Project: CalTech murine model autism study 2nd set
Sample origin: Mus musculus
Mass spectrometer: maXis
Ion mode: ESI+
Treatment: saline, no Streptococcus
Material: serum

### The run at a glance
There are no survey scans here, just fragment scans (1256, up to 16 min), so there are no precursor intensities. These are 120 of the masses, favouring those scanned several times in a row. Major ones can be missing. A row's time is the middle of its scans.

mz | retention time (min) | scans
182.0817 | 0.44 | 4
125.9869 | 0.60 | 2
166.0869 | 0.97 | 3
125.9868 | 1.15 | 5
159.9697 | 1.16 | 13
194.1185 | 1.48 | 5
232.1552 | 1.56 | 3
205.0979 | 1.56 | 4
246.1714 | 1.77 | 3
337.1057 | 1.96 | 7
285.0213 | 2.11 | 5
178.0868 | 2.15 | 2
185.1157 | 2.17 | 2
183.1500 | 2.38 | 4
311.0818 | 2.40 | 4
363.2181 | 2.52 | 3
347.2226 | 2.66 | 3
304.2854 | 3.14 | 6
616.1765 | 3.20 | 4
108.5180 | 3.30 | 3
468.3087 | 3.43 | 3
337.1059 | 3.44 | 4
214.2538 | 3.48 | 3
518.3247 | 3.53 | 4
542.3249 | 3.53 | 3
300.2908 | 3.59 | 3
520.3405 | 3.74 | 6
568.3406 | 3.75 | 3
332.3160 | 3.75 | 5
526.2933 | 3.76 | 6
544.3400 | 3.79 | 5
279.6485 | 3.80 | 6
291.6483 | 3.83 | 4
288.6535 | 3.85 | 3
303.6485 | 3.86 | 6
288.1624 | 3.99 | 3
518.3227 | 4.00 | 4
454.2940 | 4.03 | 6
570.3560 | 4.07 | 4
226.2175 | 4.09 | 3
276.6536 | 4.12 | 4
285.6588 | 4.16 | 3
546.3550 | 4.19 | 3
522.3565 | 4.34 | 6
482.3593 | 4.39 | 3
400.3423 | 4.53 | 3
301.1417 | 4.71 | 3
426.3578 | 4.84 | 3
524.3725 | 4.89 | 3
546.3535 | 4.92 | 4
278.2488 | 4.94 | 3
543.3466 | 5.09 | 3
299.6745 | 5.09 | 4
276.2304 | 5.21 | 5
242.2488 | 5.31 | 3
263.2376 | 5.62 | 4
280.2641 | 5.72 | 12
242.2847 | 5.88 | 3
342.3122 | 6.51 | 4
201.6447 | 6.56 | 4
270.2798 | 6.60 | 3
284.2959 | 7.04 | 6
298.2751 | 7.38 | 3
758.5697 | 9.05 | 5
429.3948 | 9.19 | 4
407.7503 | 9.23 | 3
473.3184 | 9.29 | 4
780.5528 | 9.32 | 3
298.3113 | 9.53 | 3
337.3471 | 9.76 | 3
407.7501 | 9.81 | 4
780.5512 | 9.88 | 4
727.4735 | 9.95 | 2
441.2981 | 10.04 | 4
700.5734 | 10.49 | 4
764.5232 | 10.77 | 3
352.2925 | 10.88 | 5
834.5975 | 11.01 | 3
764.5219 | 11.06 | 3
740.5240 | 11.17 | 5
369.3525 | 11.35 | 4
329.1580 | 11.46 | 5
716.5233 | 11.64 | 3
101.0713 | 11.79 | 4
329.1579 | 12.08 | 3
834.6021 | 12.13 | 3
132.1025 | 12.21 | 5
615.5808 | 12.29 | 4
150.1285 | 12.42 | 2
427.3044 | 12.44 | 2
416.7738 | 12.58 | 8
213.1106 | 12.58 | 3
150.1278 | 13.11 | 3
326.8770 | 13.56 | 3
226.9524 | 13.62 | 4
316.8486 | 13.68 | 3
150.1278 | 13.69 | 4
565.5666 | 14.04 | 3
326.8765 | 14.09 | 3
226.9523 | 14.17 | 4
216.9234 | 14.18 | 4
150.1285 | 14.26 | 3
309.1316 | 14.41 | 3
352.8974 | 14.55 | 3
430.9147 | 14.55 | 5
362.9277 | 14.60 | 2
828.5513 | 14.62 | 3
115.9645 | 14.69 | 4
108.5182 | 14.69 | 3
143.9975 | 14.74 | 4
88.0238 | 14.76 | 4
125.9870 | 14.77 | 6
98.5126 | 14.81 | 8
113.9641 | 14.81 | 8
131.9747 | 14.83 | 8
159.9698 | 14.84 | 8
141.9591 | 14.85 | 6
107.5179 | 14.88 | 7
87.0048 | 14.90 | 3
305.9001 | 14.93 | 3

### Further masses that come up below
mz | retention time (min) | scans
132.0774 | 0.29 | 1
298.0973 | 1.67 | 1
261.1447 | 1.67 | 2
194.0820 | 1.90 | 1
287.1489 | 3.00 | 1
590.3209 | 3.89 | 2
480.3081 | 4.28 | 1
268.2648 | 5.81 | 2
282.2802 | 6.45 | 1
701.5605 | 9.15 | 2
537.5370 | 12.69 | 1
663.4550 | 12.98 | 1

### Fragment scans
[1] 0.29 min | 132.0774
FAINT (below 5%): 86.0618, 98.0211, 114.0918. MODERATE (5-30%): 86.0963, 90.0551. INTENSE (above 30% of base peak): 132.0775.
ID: Likely Creatine, CN(CC(=O)O)C(=N)N (C4H9N3O2, [M+H]+).

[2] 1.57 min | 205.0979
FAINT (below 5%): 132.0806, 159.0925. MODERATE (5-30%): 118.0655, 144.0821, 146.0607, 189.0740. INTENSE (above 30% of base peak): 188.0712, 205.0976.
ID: [M+H]+ of Tryptophan (C11H12N2O2); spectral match. NC(Cc1c[nH]c2ccccc12)C(=O)O Could also be O=C(O)CNCc1c[nH]c2ccccc12. Compound class: Indoles and derivatives.
Fragment ions: 205.0976 precursor; 188.0712 C11H10NO2+; 159.0925 C10H11N2+; 146.0607 C9H8NO+; 144.0821 C10H10N+; 132.0806 C9H10N+; 118.0655 C8H8N+

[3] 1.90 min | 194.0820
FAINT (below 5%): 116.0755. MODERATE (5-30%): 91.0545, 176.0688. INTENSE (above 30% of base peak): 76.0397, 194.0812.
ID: Tentatively Phenylacetylglycine, O=C(O)CNC(=O)Cc1ccccc1 (C10H11NO3, [M+H]+).
Chance of each structure for C10H11NO3 [M+H]+: Phenylacetylglycine, O=C(O)CNC(=O)Cc1ccccc1, p=58%; something else, p=42%
Fragment ions: 194.0812 precursor; 91.0545 C7H7+; 76.0397 C2H6NO2+

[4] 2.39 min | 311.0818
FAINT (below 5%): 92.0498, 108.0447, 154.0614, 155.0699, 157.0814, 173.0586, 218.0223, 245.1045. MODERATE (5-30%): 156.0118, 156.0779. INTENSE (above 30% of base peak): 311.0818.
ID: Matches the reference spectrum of Sulfadimethoxine. Formula C12H14N4O4S, ion [M+H]+, structure c1(S(=O)(=O)Nc2cc(OC)nc(OC)n2)ccc(N)cc1. Alternative with the same formula: Sulfadoxine (COc1ncnc(NS(=O)(=O)c2ccc(N)cc2)c1OC). Class: Benzene and substituted derivatives.
Fragment ions: 311.0818 precursor; 245.1045 C12H13N4O2+; 218.0223 C6H8N3O4S+; 173.0586 C9H7N3O+•; 156.0779 C6H10N3O2+; 156.0118 C6H6NO2S+; 155.0699 C8H11O3+; 154.0614 C6H8N3O2+; 108.0447 C6H6NO+; 92.0498 C6H6N+

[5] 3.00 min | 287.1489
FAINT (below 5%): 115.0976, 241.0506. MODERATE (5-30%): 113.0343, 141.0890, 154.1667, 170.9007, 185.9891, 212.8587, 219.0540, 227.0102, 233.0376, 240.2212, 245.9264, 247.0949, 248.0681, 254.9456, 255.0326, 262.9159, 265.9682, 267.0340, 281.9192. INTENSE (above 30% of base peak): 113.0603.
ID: Tentatively C=C(C)C(=O)OCCOCCOCCOC(=O)C(=C)C (C14H22O6, [M+H]+). A better scan would help confirm this.
Chance of each structure for C14H22O6 [M+H]+: C=C(C)C(=O)OCCOCCOCCOC(=O)C(=C)C, p=68%; something else, p=32%
Fragment ions: 113.0603 C6H9O2+

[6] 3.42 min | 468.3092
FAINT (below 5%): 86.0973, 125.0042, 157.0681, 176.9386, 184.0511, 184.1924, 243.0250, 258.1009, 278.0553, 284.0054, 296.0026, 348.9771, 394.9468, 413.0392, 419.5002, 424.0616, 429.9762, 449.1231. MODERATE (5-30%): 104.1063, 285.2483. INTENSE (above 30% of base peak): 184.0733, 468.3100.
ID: Fragments are those of a lysophosphatidylcholine. Mass fits LPC 14:0, C22H46NO7P, as [M+H]+.
Fragment ions: 468.3100 precursor; 184.0733 C5H15NO4P+; 104.1063 C5H14NO+; 86.0973 C5H12N+

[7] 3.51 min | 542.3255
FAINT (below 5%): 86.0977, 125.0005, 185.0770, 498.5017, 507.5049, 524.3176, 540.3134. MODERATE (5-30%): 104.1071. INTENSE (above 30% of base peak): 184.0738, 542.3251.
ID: Lipid: LPC 20:5 (C28H48NO7P, [M+H]+).
Fragment ions: 542.3251 precursor; 524.3176 C28H47NO6P+; 184.0738 C5H15NO4P+; 125.0005 C2H6O4P+; 104.1071 C5H14NO+; 86.0977 C5H12N+

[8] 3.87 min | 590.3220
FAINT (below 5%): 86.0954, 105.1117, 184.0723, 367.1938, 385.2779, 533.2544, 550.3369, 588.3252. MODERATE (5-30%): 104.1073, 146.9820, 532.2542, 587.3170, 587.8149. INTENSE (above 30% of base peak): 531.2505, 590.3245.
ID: Probably LPC 22:6, C30H50NO7P, as [M+Na]+.
Fragment ions: 590.3245 precursor; 531.2505 C27H41NaO7P+; 146.9820 C2H5NaO4P+; 104.1073 C5H14NO+; 86.0954 C5H12N+

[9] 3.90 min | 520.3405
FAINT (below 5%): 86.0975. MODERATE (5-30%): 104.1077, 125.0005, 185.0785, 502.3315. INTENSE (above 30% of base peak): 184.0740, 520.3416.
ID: lysophosphatidylcholine; LPC 18:2; C26H50NO7P; [M+H]+. The chain is known only by its carbons and double bonds.
Fragment ions: 520.3416 precursor; 502.3315 C26H49NO6P+; 184.0740 C5H15NO4P+; 125.0005 C2H6O4P+; 104.1077 C5H14NO+; 86.0975 C5H12N+

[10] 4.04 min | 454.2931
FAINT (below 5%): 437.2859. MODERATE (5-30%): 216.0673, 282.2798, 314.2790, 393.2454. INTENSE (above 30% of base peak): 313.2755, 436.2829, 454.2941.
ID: LPE 16:0, C21H44NO7P, [M+H]+; lysophosphatidylethanolamine by its class-specific fragments. Branching and the place of the chain on the backbone are not determined.
Fragment ions: 454.2941 precursor; 436.2829 C21H43NO6P+; 313.2755 C19H37O3+; 282.2798 C18H36NO+

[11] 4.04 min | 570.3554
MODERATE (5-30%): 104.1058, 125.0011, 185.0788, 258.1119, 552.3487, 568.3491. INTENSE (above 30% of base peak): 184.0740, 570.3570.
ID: Lipid: LPC 22:5 (C30H52NO7P, [M+H]+). The chain is known only by its carbons and double bonds.
Fragment ions: 570.3570 precursor; 552.3487 C30H51NO6P+; 184.0740 C5H15NO4P+; 125.0011 C2H6O4P+

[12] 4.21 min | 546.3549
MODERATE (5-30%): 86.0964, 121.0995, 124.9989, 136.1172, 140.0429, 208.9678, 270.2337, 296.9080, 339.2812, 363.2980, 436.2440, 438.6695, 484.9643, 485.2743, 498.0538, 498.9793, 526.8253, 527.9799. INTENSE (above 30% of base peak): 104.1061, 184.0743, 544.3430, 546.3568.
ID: Lipid: LPC 20:3 (C28H52NO7P, [M+H]+).
Fragment ions: 546.3568 precursor; 436.2440 C20H39NO7P+; 184.0743 C5H15NO4P+; 124.9989 C2H6O4P+; 104.1061 C5H14NO+; 86.0964 C5H12N+

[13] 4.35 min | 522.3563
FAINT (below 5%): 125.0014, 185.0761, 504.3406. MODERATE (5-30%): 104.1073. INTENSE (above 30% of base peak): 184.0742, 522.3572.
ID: lysophosphatidylcholine; LPC 18:1; C26H52NO7P; [M+H]+. Double-bond position and branching are not determined.
Fragment ions: 522.3572 precursor; 184.0742 C5H15NO4P+; 104.1073 C5H14NO+

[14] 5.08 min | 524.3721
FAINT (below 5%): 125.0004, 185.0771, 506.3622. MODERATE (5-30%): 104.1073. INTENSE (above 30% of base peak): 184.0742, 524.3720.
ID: LPC 18:0, C26H54NO7P, [M+H]+; lysophosphatidylcholine by its class-specific fragments.
Fragment ions: 524.3720 precursor; 506.3622 C26H53NO6P+; 184.0742 C5H15NO4P+; 125.0004 C2H6O4P+; 104.1073 C5H14NO+

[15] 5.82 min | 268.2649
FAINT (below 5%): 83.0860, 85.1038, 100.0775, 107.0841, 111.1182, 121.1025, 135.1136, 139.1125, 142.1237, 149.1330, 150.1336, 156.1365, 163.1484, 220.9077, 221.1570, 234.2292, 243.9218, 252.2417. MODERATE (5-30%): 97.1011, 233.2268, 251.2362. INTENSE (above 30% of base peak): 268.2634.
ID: Probably FA 17:1 amide, C17H33NO, as [M+H]+.

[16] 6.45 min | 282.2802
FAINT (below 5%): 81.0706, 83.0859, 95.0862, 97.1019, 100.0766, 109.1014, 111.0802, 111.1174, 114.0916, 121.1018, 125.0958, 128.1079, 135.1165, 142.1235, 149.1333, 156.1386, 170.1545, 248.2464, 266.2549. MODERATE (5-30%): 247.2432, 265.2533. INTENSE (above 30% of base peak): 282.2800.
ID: [M+H]+ of FA 18:1 amide, C18H35NO; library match, given at the level the spectrum supports. The chain is known only by its carbons and double bonds. Class: fatty acid amide.
Fragment ions: 282.2800 precursor; 265.2533 C18H33O+; 247.2432 C18H31+; 170.1545 C10H20NO+; 156.1386 C9H18NO+; 149.1333 C11H17+; 142.1235 C8H16NO+; 135.1165 C10H15+; 128.1079 C7H14NO+; 125.0958 C8H13O+; 121.1018 C9H13+; 114.0916 C6H12NO+; 111.1174 C8H15+; 111.0802 C7H11O+; 109.1014 C8H13+; 100.0766 C5H10NO+; 97.1019 C7H13+; 95.0862 C7H11+; 83.0859 C6H11+; 81.0706 C6H9+

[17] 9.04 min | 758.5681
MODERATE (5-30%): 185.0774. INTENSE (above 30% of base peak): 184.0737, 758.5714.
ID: PC 34:2, C42H80NO8P, [M+H]+; phosphatidylcholine by its class-specific fragments. Only the total of carbons and double bonds is known.
Fragment ions: 758.5714 precursor; 184.0737 C5H15NO4P+

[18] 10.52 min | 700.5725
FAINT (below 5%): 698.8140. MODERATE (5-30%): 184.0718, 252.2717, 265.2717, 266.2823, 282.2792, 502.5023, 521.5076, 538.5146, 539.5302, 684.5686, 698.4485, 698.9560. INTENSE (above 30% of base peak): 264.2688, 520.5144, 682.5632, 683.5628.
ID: [M+H]+ of HexCer 18:1;O2/16:0, C40H77NO8 (rule-based lipid annotation).
Fragment ions: 682.5632 C40H76NO7+; 538.5146 C38H66O+•; 521.5076 C38H65+; 502.5023 C34H64NO+; 282.2792 C18H36NO+; 264.2688 C18H34N+

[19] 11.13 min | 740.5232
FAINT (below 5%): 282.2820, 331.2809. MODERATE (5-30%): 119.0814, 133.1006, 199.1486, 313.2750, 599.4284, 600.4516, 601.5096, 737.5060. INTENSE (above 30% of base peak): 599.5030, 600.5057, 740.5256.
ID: Level 3: PE 36:4 | C41H74NO8P | [M+H]+. Only the total of carbons and double bonds is known.
Fragment ions: 740.5256 precursor; 599.5030 C39H67O4+; 313.2750 C19H37O3+; 199.1486 C15H19+; 133.1006 C10H13+

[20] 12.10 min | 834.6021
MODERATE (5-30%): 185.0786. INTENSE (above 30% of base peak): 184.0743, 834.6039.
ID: [M+H]+ of PC 40:6, C48H84NO8P (rule-based lipid annotation).
Fragment ions: 834.6039 precursor; 184.0743 C5H15NO4P+

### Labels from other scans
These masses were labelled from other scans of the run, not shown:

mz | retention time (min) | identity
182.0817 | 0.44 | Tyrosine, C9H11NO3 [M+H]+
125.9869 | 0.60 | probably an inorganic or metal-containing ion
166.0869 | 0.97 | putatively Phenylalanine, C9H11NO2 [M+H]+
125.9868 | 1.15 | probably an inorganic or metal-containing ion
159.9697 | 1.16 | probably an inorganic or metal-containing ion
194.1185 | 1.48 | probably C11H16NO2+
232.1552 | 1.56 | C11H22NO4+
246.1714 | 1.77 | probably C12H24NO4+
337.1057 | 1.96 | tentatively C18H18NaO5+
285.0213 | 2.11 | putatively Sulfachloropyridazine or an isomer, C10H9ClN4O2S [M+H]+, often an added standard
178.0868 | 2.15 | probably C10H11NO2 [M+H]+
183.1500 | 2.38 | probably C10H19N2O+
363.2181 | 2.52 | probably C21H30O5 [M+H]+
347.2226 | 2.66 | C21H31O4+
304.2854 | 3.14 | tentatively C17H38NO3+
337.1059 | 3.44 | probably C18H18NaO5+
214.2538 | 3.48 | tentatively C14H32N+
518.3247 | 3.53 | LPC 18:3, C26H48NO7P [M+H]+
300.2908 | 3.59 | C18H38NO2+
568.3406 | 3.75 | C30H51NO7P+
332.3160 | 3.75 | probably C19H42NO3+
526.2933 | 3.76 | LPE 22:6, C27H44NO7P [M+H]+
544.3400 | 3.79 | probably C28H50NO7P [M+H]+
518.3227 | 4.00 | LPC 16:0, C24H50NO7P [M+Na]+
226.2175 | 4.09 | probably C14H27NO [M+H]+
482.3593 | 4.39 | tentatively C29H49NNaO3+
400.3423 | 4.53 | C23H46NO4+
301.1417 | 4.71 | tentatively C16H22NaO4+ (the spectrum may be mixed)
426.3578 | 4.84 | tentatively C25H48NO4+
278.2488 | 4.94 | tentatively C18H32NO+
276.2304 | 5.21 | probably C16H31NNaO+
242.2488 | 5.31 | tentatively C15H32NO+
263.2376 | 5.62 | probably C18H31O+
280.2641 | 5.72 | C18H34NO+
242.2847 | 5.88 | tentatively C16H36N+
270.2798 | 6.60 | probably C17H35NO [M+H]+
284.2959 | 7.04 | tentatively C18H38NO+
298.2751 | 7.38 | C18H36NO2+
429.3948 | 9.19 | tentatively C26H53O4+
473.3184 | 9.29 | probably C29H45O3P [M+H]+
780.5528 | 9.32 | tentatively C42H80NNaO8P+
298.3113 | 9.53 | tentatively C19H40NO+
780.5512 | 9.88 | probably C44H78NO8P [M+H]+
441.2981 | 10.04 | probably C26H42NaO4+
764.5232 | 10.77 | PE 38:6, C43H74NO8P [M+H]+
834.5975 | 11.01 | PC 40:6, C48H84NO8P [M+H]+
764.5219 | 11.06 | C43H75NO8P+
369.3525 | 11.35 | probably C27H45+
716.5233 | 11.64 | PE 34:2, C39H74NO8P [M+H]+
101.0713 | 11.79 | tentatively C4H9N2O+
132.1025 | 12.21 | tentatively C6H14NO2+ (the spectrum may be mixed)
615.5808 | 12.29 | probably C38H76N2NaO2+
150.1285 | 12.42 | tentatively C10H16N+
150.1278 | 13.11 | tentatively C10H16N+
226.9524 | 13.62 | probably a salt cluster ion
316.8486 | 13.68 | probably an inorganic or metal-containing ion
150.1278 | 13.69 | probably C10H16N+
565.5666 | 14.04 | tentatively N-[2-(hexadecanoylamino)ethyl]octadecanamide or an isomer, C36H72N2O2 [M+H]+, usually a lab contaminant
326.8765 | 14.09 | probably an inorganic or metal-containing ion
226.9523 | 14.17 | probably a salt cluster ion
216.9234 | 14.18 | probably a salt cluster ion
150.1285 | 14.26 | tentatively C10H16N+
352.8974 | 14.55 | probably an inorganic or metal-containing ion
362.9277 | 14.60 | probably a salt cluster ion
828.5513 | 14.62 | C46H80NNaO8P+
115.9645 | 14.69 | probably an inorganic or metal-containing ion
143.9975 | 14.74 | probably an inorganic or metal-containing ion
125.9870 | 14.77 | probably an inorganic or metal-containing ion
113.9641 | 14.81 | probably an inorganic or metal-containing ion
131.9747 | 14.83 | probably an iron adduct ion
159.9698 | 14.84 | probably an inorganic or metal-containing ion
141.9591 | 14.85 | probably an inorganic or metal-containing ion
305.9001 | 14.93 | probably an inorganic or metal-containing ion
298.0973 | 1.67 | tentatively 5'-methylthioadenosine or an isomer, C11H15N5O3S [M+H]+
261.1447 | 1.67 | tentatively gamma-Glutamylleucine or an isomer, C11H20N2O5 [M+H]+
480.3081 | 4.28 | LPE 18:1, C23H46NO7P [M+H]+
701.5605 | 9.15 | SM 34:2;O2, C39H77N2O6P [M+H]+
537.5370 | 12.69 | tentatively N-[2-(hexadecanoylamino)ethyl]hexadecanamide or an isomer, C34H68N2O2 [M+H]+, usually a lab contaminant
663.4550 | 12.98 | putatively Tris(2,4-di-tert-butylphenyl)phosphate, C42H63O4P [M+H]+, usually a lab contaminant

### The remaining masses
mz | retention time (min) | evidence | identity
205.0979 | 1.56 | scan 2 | putatively Tryptophan or an isomer, C11H12N2O2 [M+H]+
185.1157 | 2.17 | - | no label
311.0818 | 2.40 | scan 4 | putatively Sulfadimethoxine or an isomer, C12H14N4O4S [M+H]+, often an added standard
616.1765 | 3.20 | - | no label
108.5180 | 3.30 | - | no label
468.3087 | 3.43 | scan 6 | LPC 14:0, C22H46NO7P [M+H]+
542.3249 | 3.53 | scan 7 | LPC 20:5, C28H48NO7P [M+H]+
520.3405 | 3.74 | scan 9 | LPC 18:2, C26H50NO7P [M+H]+
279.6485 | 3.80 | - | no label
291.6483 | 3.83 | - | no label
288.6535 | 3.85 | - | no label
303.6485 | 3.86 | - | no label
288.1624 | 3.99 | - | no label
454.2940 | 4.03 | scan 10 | LPE 16:0, C21H44NO7P [M+H]+
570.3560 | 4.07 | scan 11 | LPC 22:5, C30H52NO7P [M+H]+
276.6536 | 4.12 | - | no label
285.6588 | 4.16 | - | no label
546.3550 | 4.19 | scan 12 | LPC 20:3, C28H52NO7P [M+H]+
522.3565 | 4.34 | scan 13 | LPC 18:1, C26H52NO7P [M+H]+
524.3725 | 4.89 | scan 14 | LPC 18:0, C26H54NO7P [M+H]+
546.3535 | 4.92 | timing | probably [M+Na]+ of the molecule that gives 524.3725 (LPC 18:0)
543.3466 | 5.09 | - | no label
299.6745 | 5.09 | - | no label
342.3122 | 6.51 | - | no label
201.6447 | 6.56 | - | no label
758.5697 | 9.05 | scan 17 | PC 34:2, C42H80NO8P [M+H]+
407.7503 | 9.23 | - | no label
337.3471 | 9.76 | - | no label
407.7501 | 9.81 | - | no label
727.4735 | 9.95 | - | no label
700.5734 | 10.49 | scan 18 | HexCer 18:1;O2/16:0, C40H77NO8 [M+H]+
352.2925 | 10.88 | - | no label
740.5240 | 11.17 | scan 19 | PE 36:4, C41H74NO8P [M+H]+
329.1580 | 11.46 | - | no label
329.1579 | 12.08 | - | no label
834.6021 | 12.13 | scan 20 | PC 40:6, C48H84NO8P [M+H]+
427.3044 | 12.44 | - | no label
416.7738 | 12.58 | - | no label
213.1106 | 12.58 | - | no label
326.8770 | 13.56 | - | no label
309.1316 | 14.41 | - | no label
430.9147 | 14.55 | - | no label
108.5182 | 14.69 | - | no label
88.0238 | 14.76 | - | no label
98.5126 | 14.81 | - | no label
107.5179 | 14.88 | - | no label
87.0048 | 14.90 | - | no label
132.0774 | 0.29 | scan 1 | likely Creatine, C4H9N3O2 [M+H]+
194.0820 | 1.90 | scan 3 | tentatively Phenylacetylglycine, C10H11NO3 [M+H]+
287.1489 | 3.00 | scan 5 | tentatively C=C(C)C(=O)OCCOCCOCCOC(=O)C(=C)C, C14H22O6 [M+H]+, usually a lab contaminant
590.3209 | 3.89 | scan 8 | likely LPC 22:6, C30H50NO7P [M+Na]+
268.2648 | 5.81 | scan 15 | likely FA 17:1 amide, C17H33NO [M+H]+, usually a lab contaminant
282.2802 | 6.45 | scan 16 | putatively FA 18:1 amide, C18H35NO [M+H]+, usually a lab contaminant

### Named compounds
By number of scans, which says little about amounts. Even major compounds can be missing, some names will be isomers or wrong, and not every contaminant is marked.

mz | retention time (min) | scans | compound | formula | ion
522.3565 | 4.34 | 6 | LPC 18:1 | C26H52NO7P | [M+H]+
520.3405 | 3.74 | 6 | LPC 18:2 | C26H50NO7P | [M+H]+
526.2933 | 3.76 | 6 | LPE 22:6 | C27H44NO7P | [M+H]+
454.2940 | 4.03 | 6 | LPE 16:0 | C21H44NO7P | [M+H]+
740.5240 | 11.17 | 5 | PE 36:4 | C41H74NO8P | [M+H]+
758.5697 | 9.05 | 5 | PC 34:2 | C42H80NO8P | [M+H]+
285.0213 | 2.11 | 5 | putatively Sulfachloropyridazine or an isomer, often an added standard | C10H9ClN4O2S | [M+H]+
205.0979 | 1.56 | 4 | putatively Tryptophan or an isomer | C11H12N2O2 | [M+H]+
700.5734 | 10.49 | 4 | HexCer 18:1;O2/16:0 | C40H77NO8 | [M+H]+
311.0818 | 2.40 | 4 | putatively Sulfadimethoxine or an isomer, often an added standard | C12H14N4O4S | [M+H]+
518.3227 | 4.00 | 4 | LPC 16:0 | C24H50NO7P | [M+Na]+
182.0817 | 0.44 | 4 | Tyrosine | C9H11NO3 | [M+H]+
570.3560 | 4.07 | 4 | LPC 22:5 | C30H52NO7P | [M+H]+
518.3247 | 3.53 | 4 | LPC 18:3 | C26H48NO7P | [M+H]+
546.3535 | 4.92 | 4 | LPC 18:0 | C26H54NO7P | probably [M+Na]+
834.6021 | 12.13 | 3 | PC 40:6 | C48H84NO8P | [M+H]+
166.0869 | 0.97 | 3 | putatively Phenylalanine | C9H11NO2 | [M+H]+
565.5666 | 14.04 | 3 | tentatively N-[2-(hexadecanoylamino)ethyl]octadecanamide or an isomer, usually a lab contaminant | C36H72N2O2 | [M+H]+
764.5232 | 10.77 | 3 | PE 38:6 | C43H74NO8P | [M+H]+
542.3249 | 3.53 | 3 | LPC 20:5 | C28H48NO7P | [M+H]+
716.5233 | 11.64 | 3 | PE 34:2 | C39H74NO8P | [M+H]+
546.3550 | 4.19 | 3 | LPC 20:3 | C28H52NO7P | [M+H]+
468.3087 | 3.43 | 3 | LPC 14:0 | C22H46NO7P | [M+H]+
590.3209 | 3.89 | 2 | likely LPC 22:6 | C30H50NO7P | [M+Na]+
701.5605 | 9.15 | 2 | SM 34:2;O2 | C39H77N2O6P | [M+H]+
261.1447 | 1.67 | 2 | tentatively gamma-Glutamylleucine or an isomer | C11H20N2O5 | [M+H]+
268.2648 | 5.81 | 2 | likely FA 17:1 amide, usually a lab contaminant | C17H33NO | [M+H]+
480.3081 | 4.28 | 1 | LPE 18:1 | C23H46NO7P | [M+H]+
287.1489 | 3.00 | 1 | tentatively C=C(C)C(=O)OCCOCCOCCOC(=O)C(=C)C, usually a lab contaminant | C14H22O6 | [M+H]+
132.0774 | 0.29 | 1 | likely Creatine | C4H9N3O2 | [M+H]+
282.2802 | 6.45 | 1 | putatively FA 18:1 amide, usually a lab contaminant | C18H35NO | [M+H]+
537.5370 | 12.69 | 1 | tentatively N-[2-(hexadecanoylamino)ethyl]hexadecanamide or an isomer, usually a lab contaminant | C34H68N2O2 | [M+H]+
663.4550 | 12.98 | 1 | putatively Tris(2,4-di-tert-butylphenyl)phosphate, usually a lab contaminant | C42H63O4P | [M+H]+
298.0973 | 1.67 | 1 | tentatively 5'-methylthioadenosine or an isomer | C11H15N5O3S | [M+H]+
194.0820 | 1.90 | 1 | tentatively Phenylacetylglycine | C10H11NO3 | [M+H]+